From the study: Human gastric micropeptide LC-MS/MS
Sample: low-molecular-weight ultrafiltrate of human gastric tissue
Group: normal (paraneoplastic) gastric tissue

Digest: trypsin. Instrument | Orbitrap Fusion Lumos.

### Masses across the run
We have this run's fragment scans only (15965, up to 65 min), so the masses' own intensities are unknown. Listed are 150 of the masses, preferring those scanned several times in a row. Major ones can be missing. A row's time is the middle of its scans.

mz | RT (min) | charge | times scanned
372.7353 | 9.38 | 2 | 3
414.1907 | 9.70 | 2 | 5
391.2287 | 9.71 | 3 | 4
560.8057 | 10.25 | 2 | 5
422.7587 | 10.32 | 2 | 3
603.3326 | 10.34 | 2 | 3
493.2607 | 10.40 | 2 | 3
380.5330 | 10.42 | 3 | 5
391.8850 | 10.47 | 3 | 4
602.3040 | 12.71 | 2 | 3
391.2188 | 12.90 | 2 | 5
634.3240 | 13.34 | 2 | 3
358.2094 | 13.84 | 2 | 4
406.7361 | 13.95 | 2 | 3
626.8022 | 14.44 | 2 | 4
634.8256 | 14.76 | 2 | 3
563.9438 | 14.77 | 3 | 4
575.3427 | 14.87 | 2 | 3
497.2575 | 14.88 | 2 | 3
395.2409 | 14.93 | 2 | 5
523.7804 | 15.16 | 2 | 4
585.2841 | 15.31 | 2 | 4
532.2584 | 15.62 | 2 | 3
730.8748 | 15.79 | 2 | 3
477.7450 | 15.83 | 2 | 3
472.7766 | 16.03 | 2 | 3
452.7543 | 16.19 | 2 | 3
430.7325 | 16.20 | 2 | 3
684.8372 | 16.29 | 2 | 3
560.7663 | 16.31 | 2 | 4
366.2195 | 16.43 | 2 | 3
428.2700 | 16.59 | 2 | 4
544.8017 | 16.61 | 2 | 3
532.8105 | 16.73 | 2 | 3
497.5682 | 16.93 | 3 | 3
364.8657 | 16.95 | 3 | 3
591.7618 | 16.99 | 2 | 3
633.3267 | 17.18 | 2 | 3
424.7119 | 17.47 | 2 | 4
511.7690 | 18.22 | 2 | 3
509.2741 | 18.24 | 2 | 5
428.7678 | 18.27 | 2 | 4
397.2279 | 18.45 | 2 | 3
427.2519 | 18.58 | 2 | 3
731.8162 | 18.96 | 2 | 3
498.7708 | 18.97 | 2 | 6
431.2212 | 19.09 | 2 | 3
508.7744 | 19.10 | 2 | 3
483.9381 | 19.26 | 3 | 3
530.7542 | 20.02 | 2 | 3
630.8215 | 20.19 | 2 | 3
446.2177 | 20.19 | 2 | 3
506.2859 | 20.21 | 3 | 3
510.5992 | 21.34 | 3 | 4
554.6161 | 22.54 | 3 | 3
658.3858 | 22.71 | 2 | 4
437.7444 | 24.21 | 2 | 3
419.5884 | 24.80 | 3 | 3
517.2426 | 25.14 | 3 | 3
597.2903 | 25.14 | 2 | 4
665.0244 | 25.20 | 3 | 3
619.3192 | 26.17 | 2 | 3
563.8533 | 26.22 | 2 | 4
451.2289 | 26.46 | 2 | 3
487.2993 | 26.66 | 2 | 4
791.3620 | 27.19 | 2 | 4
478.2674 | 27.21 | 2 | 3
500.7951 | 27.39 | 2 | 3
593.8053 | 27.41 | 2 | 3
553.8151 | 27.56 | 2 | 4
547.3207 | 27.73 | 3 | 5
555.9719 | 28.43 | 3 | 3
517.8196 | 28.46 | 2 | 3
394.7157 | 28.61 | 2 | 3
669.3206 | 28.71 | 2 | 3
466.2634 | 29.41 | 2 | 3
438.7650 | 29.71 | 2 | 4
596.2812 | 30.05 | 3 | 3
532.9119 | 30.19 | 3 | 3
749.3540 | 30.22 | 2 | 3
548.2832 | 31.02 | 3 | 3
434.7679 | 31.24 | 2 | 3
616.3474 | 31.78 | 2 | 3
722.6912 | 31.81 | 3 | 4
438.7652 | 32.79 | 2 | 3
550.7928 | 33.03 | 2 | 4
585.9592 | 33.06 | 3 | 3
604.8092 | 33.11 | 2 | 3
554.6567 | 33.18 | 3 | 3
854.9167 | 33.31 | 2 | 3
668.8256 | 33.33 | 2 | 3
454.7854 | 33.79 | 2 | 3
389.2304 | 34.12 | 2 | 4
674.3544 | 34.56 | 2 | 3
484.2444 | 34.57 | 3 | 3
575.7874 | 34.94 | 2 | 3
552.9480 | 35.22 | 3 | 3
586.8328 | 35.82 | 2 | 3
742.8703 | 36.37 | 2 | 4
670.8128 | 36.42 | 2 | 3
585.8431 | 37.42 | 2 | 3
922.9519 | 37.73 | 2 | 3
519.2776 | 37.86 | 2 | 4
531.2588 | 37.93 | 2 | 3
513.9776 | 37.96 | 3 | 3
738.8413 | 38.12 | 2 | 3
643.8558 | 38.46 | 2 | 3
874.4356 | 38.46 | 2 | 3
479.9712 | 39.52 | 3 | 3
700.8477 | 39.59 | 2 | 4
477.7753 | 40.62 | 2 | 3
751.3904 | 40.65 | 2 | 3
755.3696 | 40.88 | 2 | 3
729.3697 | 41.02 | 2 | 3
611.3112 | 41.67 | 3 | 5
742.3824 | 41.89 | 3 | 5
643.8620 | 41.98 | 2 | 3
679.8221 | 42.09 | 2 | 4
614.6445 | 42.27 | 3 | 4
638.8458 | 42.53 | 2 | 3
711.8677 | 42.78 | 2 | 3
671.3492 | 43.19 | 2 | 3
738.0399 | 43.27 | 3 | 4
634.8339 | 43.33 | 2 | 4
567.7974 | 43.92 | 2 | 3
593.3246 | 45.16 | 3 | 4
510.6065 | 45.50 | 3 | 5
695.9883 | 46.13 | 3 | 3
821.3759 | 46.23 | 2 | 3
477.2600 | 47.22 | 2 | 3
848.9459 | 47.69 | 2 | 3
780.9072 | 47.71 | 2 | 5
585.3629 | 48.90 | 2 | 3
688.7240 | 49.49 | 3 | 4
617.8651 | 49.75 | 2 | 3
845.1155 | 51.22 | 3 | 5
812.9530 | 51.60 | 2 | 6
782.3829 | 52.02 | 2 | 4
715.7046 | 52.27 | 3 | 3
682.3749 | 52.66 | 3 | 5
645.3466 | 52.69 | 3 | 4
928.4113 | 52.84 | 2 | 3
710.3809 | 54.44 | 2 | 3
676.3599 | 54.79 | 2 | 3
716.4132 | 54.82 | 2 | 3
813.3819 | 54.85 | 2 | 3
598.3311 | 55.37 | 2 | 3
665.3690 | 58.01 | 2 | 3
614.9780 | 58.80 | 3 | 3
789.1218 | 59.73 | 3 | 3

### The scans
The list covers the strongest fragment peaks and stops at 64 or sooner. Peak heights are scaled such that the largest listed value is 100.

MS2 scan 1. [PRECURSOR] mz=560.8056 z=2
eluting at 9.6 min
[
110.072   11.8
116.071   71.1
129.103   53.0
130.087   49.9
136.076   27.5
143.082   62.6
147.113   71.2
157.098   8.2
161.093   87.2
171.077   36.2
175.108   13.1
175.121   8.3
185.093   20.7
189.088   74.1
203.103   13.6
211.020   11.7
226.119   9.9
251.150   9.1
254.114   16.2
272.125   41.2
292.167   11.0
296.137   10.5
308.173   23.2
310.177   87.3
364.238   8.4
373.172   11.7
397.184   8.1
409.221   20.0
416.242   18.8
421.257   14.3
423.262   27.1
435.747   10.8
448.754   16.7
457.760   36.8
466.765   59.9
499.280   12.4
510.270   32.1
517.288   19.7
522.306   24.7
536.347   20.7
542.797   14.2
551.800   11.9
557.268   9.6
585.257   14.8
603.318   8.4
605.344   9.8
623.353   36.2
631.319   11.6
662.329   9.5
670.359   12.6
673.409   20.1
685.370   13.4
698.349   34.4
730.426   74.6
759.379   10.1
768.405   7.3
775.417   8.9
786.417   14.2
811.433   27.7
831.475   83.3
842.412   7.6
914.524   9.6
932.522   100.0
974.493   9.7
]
Annotation: 110.072 = Imm-H; 129.103 = y1-H2O; 130.087 = y1-NH3; 136.076 = Imm-Y; 147.113 = y1; 161.093 = a2; 171.077 = b2-H2O; 175.108 = internal TT-CO; 185.093 = internal TT-H2O; 189.088 = b2; 203.103 = internal TT; 251.150 = internal HL; 272.125 = b3-H2O; 292.167 = y2-H2O; 296.137 = internal TGH; 308.173 = internal GHL; 310.177 = y2; 364.238 = internal HLI; 373.172 = b4-H2O; 397.184 = internal TTGH; 409.221 = internal TGHL; 416.242 = y7(2+); 421.257 = internal GHLI; 423.262 = y3; 457.760 = y8-H2O(2+); 466.765 = y8(2+); 517.288 = y9(2+); 536.347 = y4; 551.800 = p-H2O(2+); 673.409 = y5; 698.349 = b7; 730.426 = y6; 811.433 = b8; 831.475 = y7; 932.522 = y8; 974.493 = b9
Hits:
  STTTGHLIYK (0.99)
Source protein: Elongation factor 1-alpha 1 (EEF1A1, P68104) (or a close relative)

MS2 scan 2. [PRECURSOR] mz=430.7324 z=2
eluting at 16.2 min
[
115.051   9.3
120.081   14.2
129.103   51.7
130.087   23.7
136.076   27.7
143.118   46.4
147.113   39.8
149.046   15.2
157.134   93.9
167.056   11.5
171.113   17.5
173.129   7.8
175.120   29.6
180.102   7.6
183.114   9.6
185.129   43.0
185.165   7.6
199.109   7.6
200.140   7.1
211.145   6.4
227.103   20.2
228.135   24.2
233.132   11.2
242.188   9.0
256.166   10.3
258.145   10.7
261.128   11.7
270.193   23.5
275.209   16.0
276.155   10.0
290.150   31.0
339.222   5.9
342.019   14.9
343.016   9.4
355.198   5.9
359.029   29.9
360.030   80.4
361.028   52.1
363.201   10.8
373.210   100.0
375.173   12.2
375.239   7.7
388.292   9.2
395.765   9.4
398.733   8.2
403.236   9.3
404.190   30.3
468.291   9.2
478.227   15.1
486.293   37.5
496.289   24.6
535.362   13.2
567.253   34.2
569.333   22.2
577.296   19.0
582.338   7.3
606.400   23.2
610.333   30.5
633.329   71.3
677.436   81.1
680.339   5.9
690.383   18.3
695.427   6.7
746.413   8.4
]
Annotation: 115.051 = b2; 129.103 = y1-H2O; 130.087 = y1-NH3; 147.113 = y1; 200.140 = a3; 228.135 = b3; 258.145 = y2-H2O; 276.155 = y2; 355.198 = y3-H2O; 373.210 = y3; 375.173 = b4; 398.733 = p-CH4SO(2+); 486.293 = y4; 569.333 = y5-CH4SO; 633.329 = y5; 746.413 = y6
Hits:
  GGIM(+15.99)LPEK (0.99)
Source protein: 10 kDa heat shock protein, mitochondrial (HSPE1, P61604)

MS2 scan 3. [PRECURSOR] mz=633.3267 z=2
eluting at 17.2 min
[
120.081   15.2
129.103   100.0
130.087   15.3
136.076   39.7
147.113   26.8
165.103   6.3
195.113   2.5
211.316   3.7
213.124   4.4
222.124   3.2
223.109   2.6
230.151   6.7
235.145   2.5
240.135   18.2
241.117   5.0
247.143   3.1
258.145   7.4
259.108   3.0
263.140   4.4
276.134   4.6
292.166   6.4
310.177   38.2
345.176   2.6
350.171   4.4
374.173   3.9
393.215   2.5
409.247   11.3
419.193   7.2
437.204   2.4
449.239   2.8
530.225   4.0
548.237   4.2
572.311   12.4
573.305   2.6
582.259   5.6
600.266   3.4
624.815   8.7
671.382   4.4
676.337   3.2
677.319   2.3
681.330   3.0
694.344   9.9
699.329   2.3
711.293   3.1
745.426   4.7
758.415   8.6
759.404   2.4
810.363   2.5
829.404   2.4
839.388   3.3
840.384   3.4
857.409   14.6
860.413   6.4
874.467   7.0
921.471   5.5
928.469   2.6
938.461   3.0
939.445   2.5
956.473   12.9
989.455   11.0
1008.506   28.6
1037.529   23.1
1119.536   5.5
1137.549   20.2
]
Annotation: 129.103 = y1-H2O; 130.087 = y1-NH3; 136.076 = Imm-Y; 147.113 = y1; 230.151 = a2; 235.145 = internal VY-CO; 240.135 = b2-H2O; 241.117 = b2-NH3; 258.145 = b2; 263.140 = internal VY; 292.166 = y2-H2O; 310.177 = y2; 345.176 = b3; 350.171 = internal YSV; 409.247 = y3; 437.204 = internal SYSV; 449.239 = internal SVYV; 572.311 = y4; 624.815 = p-NH3(2+); 671.382 = y5; 676.337 = b6-H2O; 677.319 = b6-NH3; 694.344 = b6; 758.415 = y6; 839.388 = b7-H2O; 840.384 = b7-NH3; 857.409 = b7; 921.471 = y7; 938.461 = b8-H2O; 939.445 = b8-NH3; 956.473 = b8; 1008.506 = y8; 1119.536 = b9; 1137.549 = y9
Hits:
  KESYSVYVYK (0.99)
Source protein: Histone H2B type 1-D (H2BC5, P58876) (or a close relative)

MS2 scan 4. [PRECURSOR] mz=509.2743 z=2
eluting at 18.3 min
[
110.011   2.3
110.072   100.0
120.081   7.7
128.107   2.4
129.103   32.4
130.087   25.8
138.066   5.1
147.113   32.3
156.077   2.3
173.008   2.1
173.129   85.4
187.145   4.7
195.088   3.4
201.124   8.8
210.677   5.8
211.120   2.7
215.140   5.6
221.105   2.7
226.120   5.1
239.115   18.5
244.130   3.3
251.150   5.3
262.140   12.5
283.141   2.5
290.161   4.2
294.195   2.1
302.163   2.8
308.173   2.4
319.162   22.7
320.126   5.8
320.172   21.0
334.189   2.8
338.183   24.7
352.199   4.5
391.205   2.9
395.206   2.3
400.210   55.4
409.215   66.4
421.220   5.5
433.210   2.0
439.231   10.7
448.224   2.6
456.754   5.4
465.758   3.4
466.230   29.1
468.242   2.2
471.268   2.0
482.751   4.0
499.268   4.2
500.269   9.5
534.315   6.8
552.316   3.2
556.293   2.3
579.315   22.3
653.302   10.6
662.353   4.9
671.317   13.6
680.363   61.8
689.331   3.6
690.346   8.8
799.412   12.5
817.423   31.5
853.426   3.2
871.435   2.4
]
Annotation: 110.072 = Imm-H; 120.081 = Imm-F; 129.103 = y1-H2O; 130.087 = y1-NH3; 147.113 = y1; 173.129 = a2; 187.145 = internal TL-CO; 201.124 = b2; 211.120 = internal HT-CO; 215.140 = internal TL; 221.105 = internal HT-H2O; 239.115 = internal HT; 244.130 = y2-H2O; 251.150 = internal LH; 262.140 = y2; 290.161 = y5(2+); 319.162 = y3; 320.126 = internal FGD; 320.172 = b3-H2O; 334.189 = internal LHT-H2O; 338.183 = b3; 352.199 = internal LHT; 400.210 = y7-H2O(2+); 409.215 = y7(2+); 421.220 = b4-H2O; 433.210 = internal LFGD; 439.231 = b4; 448.224 = y4-H2O; 456.754 = y8-H2O(2+); 465.758 = y8(2+); 466.230 = y4; 499.268 = internal HTLF; 500.269 = p-H2O(2+); 552.316 = b5; 579.315 = y5; 662.353 = y6-H2O; 680.363 = y6; 799.412 = y7-H2O; 817.423 = y7; 853.426 = b8-H2O; 871.435 = b8
Hits:
  SLHTLFGDK (0.99)
Source protein: Albumin (ALB, P02768)

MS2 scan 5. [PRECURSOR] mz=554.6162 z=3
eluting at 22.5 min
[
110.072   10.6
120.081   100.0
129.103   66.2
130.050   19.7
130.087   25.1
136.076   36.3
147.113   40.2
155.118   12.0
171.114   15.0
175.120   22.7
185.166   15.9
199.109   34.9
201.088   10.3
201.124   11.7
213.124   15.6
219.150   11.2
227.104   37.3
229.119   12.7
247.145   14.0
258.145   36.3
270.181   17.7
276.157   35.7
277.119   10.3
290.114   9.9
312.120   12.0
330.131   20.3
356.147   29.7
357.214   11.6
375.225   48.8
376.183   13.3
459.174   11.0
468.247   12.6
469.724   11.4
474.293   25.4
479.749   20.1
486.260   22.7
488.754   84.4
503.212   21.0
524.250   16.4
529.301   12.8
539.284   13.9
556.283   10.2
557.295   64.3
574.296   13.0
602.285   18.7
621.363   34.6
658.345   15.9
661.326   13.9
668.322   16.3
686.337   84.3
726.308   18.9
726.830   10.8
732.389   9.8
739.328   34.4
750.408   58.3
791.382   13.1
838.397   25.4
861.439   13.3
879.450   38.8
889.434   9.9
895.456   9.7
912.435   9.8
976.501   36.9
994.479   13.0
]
Annotation: 120.081 = Imm-F; 129.103 = y1-H2O; 130.087 = y1-NH3; 147.113 = y1; 199.109 = internal EP-CO; 201.088 = internal EA; 201.124 = internal VE-CO; 219.150 = internal FV-CO; 227.104 = internal EP; 229.119 = internal VE; 247.145 = internal FV; 258.145 = y2-H2O; 276.157 = y2; 277.119 = internal EF; 312.120 = internal EEA-H2O; 330.131 = internal EEA; 356.147 = internal EPE; 357.214 = b3; 375.225 = y3; 459.174 = internal EEAE; 468.247 = b4-H2O; 474.293 = y4; 479.749 = y8-H2O(2+); 486.260 = b4; 488.754 = y8(2+); 503.212 = internal PEEF; 529.301 = a5; 539.284 = b5-H2O; 557.295 = b5; 602.285 = internal PEEFV; 621.363 = y5; 658.345 = a6; 668.322 = b6-H2O; 686.337 = b6; 732.389 = y6-H2O; 750.408 = y6; 861.439 = y7-H2O; 879.450 = y7; 912.435 = b8; 976.501 = y8
Hits:
  KVEEAEPEEFVVEK (0.99)
Source protein: Chromobox protein homolog 3 (CBX3, Q13185)

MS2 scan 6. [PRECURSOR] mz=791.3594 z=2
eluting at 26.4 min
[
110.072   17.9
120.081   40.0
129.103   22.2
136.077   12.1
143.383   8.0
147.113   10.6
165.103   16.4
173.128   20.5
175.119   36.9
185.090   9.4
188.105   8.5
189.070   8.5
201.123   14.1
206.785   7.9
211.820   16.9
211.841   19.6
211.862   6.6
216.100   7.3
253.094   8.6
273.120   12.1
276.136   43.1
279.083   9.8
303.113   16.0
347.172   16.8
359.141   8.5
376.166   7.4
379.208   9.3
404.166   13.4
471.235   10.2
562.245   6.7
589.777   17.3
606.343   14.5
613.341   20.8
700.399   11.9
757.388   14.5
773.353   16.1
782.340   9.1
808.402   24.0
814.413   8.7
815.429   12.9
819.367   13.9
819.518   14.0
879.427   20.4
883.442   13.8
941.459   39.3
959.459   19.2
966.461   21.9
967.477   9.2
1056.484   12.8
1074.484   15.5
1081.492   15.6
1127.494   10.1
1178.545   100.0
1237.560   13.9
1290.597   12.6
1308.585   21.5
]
Annotation: 120.081 = Imm-F; 175.119 = y1; 189.070 = b2; 273.120 = internal GNT; 303.113 = b3; 376.166 = a4; 379.208 = y3; 404.166 = b4; 589.777 = y11(2+); 606.343 = y5; 782.340 = p-H2O(2+); 808.402 = y7; 879.427 = y8; 966.461 = y9; 1081.492 = y10; 1178.545 = y11
Hits:
  MGNTPDSASDNLGFR (0.99)
Source protein: Inactive C-alpha-formylglycine-generating enzyme 2 (SUMF2, Q8NBJ7)

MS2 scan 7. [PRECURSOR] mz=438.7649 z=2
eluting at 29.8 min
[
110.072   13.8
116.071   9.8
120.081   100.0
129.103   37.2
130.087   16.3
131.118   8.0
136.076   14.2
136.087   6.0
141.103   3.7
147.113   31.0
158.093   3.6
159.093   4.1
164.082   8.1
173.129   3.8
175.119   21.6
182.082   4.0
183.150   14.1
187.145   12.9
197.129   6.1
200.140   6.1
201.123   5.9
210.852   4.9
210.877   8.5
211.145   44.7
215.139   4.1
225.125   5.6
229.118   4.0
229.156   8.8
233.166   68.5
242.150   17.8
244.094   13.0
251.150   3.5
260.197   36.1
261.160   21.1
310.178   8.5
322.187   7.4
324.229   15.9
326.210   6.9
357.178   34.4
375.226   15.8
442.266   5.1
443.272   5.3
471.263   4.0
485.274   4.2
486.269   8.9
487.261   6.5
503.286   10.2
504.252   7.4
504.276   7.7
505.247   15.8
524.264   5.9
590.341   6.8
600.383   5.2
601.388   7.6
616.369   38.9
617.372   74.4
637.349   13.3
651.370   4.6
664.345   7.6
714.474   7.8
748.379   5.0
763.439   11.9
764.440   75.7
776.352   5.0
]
Annotation: 120.081 = Imm-F; 129.103 = y1-H2O; 130.087 = y1-NH3; 147.113 = y1; 233.166 = a2; 260.197 = y2; 261.160 = b2; 357.178 = internal LQD; 375.226 = y3; 485.274 = b4-NH3; 503.286 = y4; 504.252 = internal FLQD; 616.369 = y5; 763.439 = y6
Hits:
  IFLQDIK (0.99)
Source protein: Ferritin heavy chain (FTH1, P02794)

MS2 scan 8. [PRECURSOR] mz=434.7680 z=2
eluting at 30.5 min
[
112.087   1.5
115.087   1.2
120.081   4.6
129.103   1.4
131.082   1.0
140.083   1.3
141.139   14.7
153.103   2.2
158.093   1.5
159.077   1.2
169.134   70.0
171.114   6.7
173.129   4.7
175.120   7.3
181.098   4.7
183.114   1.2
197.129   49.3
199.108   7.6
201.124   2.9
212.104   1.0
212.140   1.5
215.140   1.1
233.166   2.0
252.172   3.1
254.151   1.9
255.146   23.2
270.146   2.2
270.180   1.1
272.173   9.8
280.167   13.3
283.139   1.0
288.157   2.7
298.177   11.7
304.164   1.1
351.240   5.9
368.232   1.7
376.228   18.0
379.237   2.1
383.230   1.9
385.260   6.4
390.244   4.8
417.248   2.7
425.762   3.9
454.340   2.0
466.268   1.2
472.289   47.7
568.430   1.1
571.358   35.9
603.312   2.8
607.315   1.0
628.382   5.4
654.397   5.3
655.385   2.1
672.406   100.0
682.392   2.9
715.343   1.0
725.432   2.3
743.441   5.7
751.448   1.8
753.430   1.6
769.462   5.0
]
Annotation: 112.087 = Imm-R-NH3; 158.093 = y1-NH3; 169.134 = a2; 173.129 = internal TV-CO; 175.120 = y1; 183.114 = internal TV-H2O; 197.129 = b2; 201.124 = internal TV; 255.146 = y2-NH3; 270.146 = internal TVS-H2O; 270.180 = a3; 272.173 = y2; 280.167 = b3-H2O; 288.157 = internal TVS; 298.177 = b3; 368.232 = y3-NH3; 379.237 = b4-H2O; 385.260 = y3; 425.762 = p-H2O(2+); 466.268 = b5-H2O; 472.289 = y4; 571.358 = y5; 654.397 = y6-H2O; 655.385 = y6-NH3; 672.406 = y6; 725.432 = y7-H2O; 743.441 = y7
Hits:
  (+26.02)-VATVSLPR (0.75)
Source protein: Trypsin (P00761, Sus scrofa), a common contaminant, if the peptide is right

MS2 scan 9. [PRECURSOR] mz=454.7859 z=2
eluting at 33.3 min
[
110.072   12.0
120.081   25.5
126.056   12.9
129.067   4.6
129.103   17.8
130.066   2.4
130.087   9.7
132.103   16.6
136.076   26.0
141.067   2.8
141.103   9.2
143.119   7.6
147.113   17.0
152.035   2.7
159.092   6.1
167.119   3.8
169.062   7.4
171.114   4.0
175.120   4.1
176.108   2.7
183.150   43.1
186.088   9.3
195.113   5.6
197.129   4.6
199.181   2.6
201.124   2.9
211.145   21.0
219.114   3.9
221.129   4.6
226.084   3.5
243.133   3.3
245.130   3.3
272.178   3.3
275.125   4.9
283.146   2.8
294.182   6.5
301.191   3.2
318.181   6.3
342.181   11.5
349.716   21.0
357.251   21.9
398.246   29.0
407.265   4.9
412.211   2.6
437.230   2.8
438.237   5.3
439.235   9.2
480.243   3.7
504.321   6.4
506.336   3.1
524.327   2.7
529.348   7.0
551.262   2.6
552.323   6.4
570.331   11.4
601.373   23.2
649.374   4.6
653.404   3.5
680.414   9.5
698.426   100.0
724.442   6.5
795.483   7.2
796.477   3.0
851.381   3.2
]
Annotation: 120.081 = Imm-F; 129.103 = y1-H2O; 130.087 = y1-NH3; 147.113 = y1; 167.119 = internal PP-CO; 183.150 = a2; 195.113 = internal PP; 211.145 = b2; 245.130 = internal PF; 301.191 = y5(2+); 342.181 = internal PPF; 349.716 = y6(2+); 357.251 = y3; 398.246 = y7(2+); 439.235 = internal PPPF; 504.321 = y4; 524.327 = a5; 552.323 = b5; 601.373 = y5; 649.374 = b6; 698.426 = y6; 795.483 = y7
Hits:
  LPPPFPLK (0.99)
Source protein: Tryptase beta-2 (TPSB2, P20231) (or a close relative)

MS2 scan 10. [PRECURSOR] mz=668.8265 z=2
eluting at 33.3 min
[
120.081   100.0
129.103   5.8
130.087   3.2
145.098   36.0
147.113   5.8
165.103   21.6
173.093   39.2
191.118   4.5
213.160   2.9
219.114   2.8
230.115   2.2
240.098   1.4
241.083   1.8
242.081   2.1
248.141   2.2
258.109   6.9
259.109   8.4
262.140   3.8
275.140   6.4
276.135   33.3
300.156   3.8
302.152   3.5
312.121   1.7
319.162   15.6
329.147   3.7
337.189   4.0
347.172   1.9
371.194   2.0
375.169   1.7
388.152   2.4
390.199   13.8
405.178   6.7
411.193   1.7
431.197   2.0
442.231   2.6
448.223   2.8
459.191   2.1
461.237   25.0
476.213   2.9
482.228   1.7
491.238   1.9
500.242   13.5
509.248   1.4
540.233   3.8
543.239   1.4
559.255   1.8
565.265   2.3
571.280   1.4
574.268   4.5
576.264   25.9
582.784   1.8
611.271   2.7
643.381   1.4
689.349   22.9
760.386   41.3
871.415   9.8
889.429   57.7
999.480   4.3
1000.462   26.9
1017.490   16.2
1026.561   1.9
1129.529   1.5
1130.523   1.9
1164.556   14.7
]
Annotation: 120.081 = Imm-F; 129.103 = y1-H2O; 130.087 = y1-NH3; 145.098 = a2; 147.113 = y1; 173.093 = b2; 191.118 = internal AF-CO; 219.114 = internal AF; 230.115 = internal QE-CO; 240.098 = internal QE-H2O; 248.141 = internal FQ-CO; 258.109 = internal QE; 262.140 = y2; 276.135 = internal FQ; 300.156 = internal ALD; 302.152 = b3-H2O; 319.162 = y3; 329.147 = internal QEA; 347.172 = internal AFQ; 371.194 = internal ALDA; 390.199 = y4; 405.178 = internal FQE; 431.197 = b4-NH3; 442.231 = internal QEAL; 448.223 = b4; 461.237 = y5; 476.213 = internal AFQE; 500.242 = y10-H2O(2+); 509.248 = y10(2+); 559.255 = b5-H2O; 574.268 = y11-NH3(2+); 576.264 = y6; 582.784 = y11(2+); 689.349 = y7; 760.386 = y8; 871.415 = y9-H2O; 889.429 = y9; 999.480 = y10-H2O; 1017.490 = y10; 1164.556 = y11
Hits:
  TAFQEALDAAGDK (0.99)
Source protein: Thioredoxin (TXN, P10599)

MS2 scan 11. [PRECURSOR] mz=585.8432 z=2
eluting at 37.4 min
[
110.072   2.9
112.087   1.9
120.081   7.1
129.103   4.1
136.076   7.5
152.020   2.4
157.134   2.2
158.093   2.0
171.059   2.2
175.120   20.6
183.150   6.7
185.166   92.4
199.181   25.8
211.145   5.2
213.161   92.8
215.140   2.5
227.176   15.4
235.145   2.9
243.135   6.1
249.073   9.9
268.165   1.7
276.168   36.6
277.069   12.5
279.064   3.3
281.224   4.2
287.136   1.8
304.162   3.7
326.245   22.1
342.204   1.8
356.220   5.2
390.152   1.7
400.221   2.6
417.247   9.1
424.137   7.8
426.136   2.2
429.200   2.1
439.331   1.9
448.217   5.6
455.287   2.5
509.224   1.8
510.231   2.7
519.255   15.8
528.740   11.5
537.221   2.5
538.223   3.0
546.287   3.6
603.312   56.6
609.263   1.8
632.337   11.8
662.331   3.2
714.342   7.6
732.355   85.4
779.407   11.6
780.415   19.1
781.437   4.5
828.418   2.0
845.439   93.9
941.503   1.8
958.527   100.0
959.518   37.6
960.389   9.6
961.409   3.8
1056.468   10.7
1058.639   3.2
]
Annotation: 112.087 = Imm-R-NH3; 158.093 = y1-NH3; 175.120 = y1; 185.166 = a2; 199.181 = internal IL-CO; 213.161 = b2; 215.140 = internal LE-CO; 227.176 = internal IL; 243.135 = internal LE; 287.136 = y2-NH3; 304.162 = y2; 326.245 = b3; 356.220 = internal ILE; 400.221 = y3-NH3; 417.247 = y3; 429.200 = internal LEGE; 439.331 = b4; 455.287 = internal VILE; 546.287 = y4; 603.312 = y5; 714.342 = y6-H2O; 732.355 = y6; 828.418 = y7-NH3; 845.439 = y7; 941.503 = y8-NH3; 958.527 = y8
Hits:
  LVILEGELER (0.99)
Source protein: Tropomyosin beta chain (TPM2, P07951) (or a close relative)

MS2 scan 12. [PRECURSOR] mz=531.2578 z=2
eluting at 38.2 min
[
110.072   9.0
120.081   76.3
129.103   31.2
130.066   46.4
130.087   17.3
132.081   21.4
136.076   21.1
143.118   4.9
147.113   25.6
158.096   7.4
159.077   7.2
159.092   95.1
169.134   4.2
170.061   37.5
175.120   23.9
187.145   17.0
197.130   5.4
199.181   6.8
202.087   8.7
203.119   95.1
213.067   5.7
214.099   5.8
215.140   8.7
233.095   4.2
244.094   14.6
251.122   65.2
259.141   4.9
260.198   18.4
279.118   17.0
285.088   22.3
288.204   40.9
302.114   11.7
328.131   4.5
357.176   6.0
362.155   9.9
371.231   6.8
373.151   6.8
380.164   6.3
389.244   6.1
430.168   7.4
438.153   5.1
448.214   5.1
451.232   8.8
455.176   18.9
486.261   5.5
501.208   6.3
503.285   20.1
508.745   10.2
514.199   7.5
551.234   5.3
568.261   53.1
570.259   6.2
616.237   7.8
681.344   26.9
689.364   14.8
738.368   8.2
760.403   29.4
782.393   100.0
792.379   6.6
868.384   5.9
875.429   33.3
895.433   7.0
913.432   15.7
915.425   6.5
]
Annotation: 129.103 = y1-H2O; 130.087 = y1-NH3; 147.113 = y1; 159.092 = Imm-W; 260.198 = y2; 302.114 = b2; 357.176 = internal NEL; 371.231 = y3-H2O; 373.151 = b3; 389.244 = y3; 486.261 = y4-NH3; 501.208 = internal AWNE; 503.285 = y4; 689.364 = y5; 760.403 = y6; 875.429 = y7
Hits:
  WDAWNELK (0.99)
Source protein: Acyl-CoA-binding protein (DBI, P07108)

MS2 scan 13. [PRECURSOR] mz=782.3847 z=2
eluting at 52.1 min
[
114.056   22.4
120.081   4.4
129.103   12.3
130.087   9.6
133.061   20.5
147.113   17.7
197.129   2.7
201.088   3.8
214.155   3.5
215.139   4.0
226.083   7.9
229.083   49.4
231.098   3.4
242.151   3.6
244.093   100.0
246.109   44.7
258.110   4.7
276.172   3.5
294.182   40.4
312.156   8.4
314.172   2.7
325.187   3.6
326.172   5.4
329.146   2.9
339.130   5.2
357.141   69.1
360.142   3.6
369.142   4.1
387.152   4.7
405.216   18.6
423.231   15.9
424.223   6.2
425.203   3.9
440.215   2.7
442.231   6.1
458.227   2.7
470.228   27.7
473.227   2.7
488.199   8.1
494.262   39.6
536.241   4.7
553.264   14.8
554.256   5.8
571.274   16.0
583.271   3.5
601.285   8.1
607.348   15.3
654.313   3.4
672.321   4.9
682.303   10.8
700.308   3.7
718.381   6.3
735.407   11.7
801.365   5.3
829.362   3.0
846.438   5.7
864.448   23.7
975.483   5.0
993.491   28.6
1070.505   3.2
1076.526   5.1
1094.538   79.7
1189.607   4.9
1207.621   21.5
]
Annotation: 114.056 = b1; 120.081 = Imm-F; 129.103 = y1-H2O; 130.087 = y1-NH3; 147.113 = y1; 197.129 = internal LT-H2O; 201.088 = a2; 214.155 = internal QL-CO; 215.139 = internal LT; 229.083 = b2; 231.098 = internal TE; 242.151 = internal QL; 244.093 = internal DQ; 258.110 = internal EQ; 276.172 = y2-H2O; 294.182 = y2; 314.172 = internal IAE; 329.146 = a3; 339.130 = b3-H2O; 357.141 = b3; 360.142 = internal TEE; 369.142 = internal EEQ-H2O; 387.152 = internal EEQ; 405.216 = y3-H2O; 423.231 = y3; 442.231 = a4; 458.227 = internal DQLT; 470.228 = b4; 473.227 = internal LTEE; 488.199 = internal TEEQ; 494.262 = y4; 553.264 = b5-H2O; 571.274 = b5; 607.348 = y5; 682.303 = b6-H2O; 718.381 = y6-NH3; 735.407 = y6; 801.365 = a7; 829.362 = b7; 846.438 = y7-H2O; 864.448 = y7; 975.483 = y8-H2O; 993.491 = y8; 1070.505 = b9; 1076.526 = y9-H2O; 1094.538 = y9; 1189.607 = y10-H2O; 1207.621 = y10
Hits:
  (+42.01)-ADQLTEEQIAEFK (0.99)
Source protein: Calmodulin-1 (CALM1, P0DP23)

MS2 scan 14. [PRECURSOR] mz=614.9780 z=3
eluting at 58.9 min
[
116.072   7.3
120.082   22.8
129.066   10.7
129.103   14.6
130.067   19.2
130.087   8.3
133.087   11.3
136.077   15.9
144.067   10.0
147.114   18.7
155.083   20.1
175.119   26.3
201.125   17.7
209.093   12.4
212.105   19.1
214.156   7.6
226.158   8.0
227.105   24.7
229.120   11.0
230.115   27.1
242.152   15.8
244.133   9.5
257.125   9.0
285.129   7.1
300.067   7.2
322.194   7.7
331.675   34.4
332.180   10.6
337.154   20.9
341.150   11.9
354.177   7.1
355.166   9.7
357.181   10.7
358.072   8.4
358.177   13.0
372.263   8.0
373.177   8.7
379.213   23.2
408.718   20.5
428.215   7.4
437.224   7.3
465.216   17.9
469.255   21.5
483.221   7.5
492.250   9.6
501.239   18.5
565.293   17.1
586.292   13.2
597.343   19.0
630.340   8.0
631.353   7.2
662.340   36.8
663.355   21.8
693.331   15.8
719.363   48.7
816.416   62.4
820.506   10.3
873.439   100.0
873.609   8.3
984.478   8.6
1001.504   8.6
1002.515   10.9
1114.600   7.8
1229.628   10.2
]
Annotation: 116.072 = a1; 120.082 = Imm-F; 144.067 = b1; 155.083 = internal GP; 175.119 = y1; 201.125 = internal ID-CO; 212.105 = internal GPG; 214.156 = internal QI-CO; 227.105 = b2-H2O; 229.120 = internal ID; 230.115 = internal TQ; 242.152 = internal QI; 257.125 = internal QQ; 322.194 = y2; 331.675 = y5(2+); 355.166 = b3-H2O; 357.181 = internal QID; 358.177 = internal TQQ; 373.177 = b3; 379.213 = y3; 408.718 = y7(2+); 437.224 = y8(2+); 483.221 = b4-H2O; 501.239 = b4; 565.293 = y4; 662.340 = y5; 719.363 = y6; 816.416 = y7; 873.439 = y8; 984.478 = y9-NH3; 1001.504 = y9; 1002.515 = y9 iso1; 1114.600 = y10; 1229.628 = y11
Hits:
  (+42.01)-TTQQIDLQGPGPWGFR (0.99)
Source protein: PDZ and LIM domain protein 1 (PDLIM1, O00151)

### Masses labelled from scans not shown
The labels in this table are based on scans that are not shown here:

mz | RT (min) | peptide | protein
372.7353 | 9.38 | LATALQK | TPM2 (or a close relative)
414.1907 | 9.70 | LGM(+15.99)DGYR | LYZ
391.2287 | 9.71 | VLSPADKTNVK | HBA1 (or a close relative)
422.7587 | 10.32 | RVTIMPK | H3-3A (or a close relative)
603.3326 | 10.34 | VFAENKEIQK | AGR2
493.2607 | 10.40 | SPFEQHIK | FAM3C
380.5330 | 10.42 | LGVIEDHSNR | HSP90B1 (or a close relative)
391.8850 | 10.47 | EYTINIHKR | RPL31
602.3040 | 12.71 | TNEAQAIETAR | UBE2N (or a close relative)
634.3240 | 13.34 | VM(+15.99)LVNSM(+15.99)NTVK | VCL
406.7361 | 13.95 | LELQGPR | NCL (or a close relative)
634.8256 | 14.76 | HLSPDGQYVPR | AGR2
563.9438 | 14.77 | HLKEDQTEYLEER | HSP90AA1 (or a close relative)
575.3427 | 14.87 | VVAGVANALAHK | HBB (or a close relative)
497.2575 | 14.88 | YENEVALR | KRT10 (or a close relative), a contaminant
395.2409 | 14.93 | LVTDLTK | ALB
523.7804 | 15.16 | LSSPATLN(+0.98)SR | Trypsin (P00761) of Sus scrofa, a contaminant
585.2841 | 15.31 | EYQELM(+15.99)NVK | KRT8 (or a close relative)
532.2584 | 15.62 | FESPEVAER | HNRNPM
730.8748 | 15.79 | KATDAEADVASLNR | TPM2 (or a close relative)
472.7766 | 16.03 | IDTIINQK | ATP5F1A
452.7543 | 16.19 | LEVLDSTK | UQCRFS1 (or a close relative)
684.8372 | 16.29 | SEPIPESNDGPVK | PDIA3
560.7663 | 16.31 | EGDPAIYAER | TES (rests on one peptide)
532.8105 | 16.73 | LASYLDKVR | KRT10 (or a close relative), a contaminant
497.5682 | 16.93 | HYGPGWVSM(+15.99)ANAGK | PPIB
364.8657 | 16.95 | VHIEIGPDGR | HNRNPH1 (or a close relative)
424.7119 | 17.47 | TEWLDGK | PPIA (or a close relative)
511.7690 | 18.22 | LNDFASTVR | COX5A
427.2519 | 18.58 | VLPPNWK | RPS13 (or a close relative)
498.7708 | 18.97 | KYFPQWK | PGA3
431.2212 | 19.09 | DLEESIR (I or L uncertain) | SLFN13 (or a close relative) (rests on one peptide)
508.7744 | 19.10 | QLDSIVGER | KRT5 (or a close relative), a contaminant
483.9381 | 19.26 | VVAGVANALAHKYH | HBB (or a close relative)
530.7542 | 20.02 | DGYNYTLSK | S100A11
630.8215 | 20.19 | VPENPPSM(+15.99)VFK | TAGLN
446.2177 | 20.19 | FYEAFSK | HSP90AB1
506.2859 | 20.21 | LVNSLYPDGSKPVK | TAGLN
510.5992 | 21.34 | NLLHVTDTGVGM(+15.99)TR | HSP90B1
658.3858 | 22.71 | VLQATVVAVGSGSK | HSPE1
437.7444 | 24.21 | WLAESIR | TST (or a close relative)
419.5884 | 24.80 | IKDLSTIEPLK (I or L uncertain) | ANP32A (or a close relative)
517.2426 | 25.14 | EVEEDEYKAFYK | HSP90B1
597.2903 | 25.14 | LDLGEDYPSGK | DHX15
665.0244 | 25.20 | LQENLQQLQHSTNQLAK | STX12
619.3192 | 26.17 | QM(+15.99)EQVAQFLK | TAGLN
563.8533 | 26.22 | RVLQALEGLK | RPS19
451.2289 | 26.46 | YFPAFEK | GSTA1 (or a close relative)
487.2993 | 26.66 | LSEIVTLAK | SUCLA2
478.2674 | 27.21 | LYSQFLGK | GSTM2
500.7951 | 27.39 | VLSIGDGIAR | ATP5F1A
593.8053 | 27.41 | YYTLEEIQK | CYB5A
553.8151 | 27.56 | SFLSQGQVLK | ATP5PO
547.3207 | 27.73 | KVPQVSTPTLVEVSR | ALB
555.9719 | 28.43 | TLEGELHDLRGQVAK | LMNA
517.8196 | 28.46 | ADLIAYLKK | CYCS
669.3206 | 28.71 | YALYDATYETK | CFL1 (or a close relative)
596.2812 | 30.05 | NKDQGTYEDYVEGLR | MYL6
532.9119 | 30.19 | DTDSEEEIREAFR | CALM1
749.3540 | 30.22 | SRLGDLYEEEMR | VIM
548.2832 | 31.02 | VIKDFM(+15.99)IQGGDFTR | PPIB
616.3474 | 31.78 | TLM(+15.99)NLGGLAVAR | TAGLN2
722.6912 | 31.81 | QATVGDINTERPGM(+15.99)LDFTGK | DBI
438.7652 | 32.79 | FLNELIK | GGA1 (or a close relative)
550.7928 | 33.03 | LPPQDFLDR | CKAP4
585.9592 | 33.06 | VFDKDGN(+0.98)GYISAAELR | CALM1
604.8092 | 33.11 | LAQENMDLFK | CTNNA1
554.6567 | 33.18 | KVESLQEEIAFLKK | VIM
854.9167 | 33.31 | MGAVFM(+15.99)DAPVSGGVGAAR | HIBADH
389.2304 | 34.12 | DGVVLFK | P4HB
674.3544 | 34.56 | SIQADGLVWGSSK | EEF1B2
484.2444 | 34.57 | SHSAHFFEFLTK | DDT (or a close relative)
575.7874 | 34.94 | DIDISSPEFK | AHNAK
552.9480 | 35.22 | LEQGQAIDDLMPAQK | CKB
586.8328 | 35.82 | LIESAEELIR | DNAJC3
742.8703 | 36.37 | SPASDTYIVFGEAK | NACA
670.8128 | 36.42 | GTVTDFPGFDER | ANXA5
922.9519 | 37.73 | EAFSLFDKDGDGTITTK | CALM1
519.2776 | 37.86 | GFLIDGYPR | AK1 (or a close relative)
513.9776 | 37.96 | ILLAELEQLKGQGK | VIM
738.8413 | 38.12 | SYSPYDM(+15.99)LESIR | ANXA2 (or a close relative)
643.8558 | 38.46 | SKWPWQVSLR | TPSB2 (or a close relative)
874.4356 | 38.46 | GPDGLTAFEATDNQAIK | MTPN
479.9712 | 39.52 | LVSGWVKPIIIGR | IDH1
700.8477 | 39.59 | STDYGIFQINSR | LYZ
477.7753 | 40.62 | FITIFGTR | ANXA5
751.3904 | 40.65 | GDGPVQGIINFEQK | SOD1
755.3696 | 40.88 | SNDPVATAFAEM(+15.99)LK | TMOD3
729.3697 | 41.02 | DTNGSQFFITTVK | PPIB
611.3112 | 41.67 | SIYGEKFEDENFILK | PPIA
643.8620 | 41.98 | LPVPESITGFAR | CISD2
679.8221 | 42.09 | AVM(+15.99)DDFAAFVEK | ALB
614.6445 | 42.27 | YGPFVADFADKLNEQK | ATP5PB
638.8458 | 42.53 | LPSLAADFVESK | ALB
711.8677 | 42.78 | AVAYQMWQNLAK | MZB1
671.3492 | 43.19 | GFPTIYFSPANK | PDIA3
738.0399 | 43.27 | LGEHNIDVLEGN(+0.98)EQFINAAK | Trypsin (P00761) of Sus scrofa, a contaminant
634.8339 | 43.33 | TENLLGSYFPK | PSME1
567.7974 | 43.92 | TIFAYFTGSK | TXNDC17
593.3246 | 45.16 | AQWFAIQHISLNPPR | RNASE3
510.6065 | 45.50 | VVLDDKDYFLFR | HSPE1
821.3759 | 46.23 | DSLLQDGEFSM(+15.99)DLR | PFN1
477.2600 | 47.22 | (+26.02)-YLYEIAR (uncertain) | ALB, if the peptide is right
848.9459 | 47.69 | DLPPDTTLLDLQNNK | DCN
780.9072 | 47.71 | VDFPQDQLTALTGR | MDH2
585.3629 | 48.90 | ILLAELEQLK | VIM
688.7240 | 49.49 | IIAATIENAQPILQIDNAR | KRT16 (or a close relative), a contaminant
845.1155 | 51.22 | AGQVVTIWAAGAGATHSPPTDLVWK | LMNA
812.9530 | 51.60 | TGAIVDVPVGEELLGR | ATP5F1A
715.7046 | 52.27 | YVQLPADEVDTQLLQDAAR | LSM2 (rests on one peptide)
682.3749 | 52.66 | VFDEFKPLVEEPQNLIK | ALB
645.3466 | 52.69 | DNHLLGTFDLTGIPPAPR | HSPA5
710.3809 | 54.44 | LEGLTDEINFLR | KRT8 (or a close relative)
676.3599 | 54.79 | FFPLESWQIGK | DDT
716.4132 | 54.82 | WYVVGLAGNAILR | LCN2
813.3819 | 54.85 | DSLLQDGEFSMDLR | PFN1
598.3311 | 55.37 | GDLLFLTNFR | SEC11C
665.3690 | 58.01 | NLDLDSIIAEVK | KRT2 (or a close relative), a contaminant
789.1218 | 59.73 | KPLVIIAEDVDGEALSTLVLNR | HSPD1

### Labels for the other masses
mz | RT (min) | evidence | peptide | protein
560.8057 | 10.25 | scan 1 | STTTGHLIYK | EEF1A1 (or a close relative)
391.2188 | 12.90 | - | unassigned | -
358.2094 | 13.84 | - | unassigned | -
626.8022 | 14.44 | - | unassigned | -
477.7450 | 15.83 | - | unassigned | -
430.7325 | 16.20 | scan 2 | GGIM(+15.99)LPEK | HSPE1
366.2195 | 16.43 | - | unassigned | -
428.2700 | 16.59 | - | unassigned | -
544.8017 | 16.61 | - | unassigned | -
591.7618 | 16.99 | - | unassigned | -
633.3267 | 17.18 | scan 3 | KESYSVYVYK | H2BC5 (or a close relative)
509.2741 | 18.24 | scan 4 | SLHTLFGDK | ALB
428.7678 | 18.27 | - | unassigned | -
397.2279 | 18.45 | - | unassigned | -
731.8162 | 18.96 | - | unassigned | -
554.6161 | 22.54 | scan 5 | KVEEAEPEEFVVEK | CBX3
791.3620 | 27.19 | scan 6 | MGNTPDSASDNLGFR | SUMF2
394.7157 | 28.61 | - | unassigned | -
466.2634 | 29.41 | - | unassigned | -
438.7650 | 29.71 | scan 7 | IFLQDIK | FTH1
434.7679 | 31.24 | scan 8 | (+26.02)-VATVSLPR (uncertain) | Trypsin (P00761) of Sus scrofa, a contaminant, if the peptide is right
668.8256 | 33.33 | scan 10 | TAFQEALDAAGDK | TXN
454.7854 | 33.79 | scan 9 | LPPPFPLK | TPSB2 (or a close relative)
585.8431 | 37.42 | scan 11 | LVILEGELER | TPM2 (or a close relative)
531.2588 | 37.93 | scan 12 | WDAWNELK | DBI
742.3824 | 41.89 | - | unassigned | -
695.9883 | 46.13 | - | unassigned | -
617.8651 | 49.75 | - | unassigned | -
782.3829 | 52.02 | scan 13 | (+42.01)-ADQLTEEQIAEFK | CALM1
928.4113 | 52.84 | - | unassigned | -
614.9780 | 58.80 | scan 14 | (+42.01)-TTQQIDLQGPGPWGFR | PDLIM1

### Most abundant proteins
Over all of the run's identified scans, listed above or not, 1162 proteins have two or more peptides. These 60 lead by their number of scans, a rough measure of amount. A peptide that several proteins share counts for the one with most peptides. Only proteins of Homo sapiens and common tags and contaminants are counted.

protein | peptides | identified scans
Albumin (ALB, P02768) | 32 | 152
Hemoglobin subunit beta (HBB, P68871) | 20 | 114
Hemoglobin subunit alpha (HBA1, P69905) | 19 | 92
Endoplasmin (HSP90B1, P14625) | 51 | 89
Vimentin (VIM, P08670) | 36 | 86
Transgelin (TAGLN, Q01995) | 24 | 82
ATP synthase F(1) complex subunit alpha, mitochondrial (ATP5F1A, P25705) | 33 | 76
Trypsin (P00761, Sus scrofa), a common contaminant | 10 | 76
Keratin, type II cytoskeletal 8 (KRT8, P05787) | 31 | 72
Actin, cytoplasmic 2 (ACTG1, P63261) (or a close relative) | 28 | 65
Prelamin-A/C (LMNA, P02545) | 37 | 63
Keratin, type II cytoskeletal 1 (KRT1, P04264), a common contaminant | 32 | 61
Tropomyosin beta chain (TPM2, P07951) | 31 | 59
Ubiquitin-ribosomal protein eL40 fusion protein (UBA52, P62987) (or a close relative) | 13 | 56
Peptidyl-prolyl cis-trans isomerase B (PPIB, P23284) | 17 | 55
Anterior gradient protein 2 homolog (AGR2, O95994) | 12 | 51
Endoplasmic reticulum chaperone BiP (HSPA5, P11021) | 27 | 48
Histone H4 (H4C1, P62805) | 13 | 47
60 kDa heat shock protein, mitochondrial (HSPD1, P10809) | 29 | 46
Annexin A2 (ANXA2, P07355) | 24 | 44
Cytochrome c (CYCS, P99999) | 15 | 43
Peptidyl-prolyl cis-trans isomerase A (PPIA, P62937) | 12 | 43
Transgelin-2 (TAGLN2, P37802) | 10 | 43
Creatine kinase B-type (CKB, P12277) | 15 | 42
Calmodulin-1 (CALM1, P0DP23) | 11 | 39
Heat shock protein HSP 90-alpha (HSP90AA1, P07900) | 22 | 37
Protein disulfide-isomerase A3 (PDIA3, P30101) | 20 | 37
Protein disulfide-isomerase (P4HB, P07237) | 22 | 35
Phosphatidylethanolamine-binding protein 1 (PEBP1, P30086) | 10 | 35
Elongation factor 1-alpha 1 (EEF1A1, P68104) (or a close relative) | 24 | 34
Annexin A5 (ANXA5, P08758) | 18 | 34
Myosin-11 (MYH11, P35749) | 27 | 33
Caldesmon (CALD1, Q05682) | 23 | 33
Keratin, type I cytoskeletal 10 (KRT10, P13645), a common contaminant | 21 | 33
Keratin, type II cytoskeletal 5 (KRT5, P13647), a common contaminant | 18 | 33
ATP synthase F(1) complex subunit beta, mitochondrial (ATP5F1B, P06576) | 16 | 32
Annexin A1 (ANXA1, P04083) | 16 | 30
Glyceraldehyde-3-phosphate dehydrogenase (GAPDH, P04406) | 16 | 29
10 kDa heat shock protein, mitochondrial (HSPE1, P61604) | 10 | 29
Cytoplasmic dynein 1 heavy chain 1 (DYNC1H1, Q14204) | 24 | 28
Vinculin (VCL, P18206) | 20 | 28
Talin-1 (TLN1, Q9Y490) | 22 | 27
Keratin, type II cytoskeletal 2 epidermal (KRT2, P35908), a common contaminant | 17 | 27
Acyl-CoA-binding protein (DBI, P07108) | 9 | 26
Ezrin (EZR, P15311) | 19 | 25
Nucleolin (NCL, P19338) | 16 | 25
14-3-3 protein beta/alpha (YWHAB, P31946) | 14 | 25
Alpha-enolase (ENO1, P06733) | 14 | 25
Isoform 3 of Nucleoside diphosphate kinase B (NME2, P22392-2) (or a close relative) | 12 | 25
Lysozyme C (LYZ, P61626) | 5 | 25
Alpha-actinin-4 (ACTN4, O43707) | 21 | 24
Heterogeneous nuclear ribonucleoproteins A2/B1 (HNRNPA2B1, P22626) | 15 | 24
Alpha-1-antitrypsin (SERPINA1, P01009) | 13 | 24
Thioredoxin domain-containing protein 5 (TXNDC5, Q8NBS9) | 11 | 24
Adenylate kinase 2, mitochondrial (AK2, P54819) | 8 | 23
Filamin-A (FLNA, P21333) | 19 | 22
Heterogeneous nuclear ribonucleoprotein D0 (HNRNPD, Q14103) | 15 | 22
Very long-chain specific acyl-CoA dehydrogenase, mitochondrial (ACADVL, P49748) | 15 | 22
Keratin, type I cytoskeletal 9 (KRT9, P35527), a common contaminant | 13 | 22
Carbonic anhydrase 2 (CA2, P00918) | 12 | 22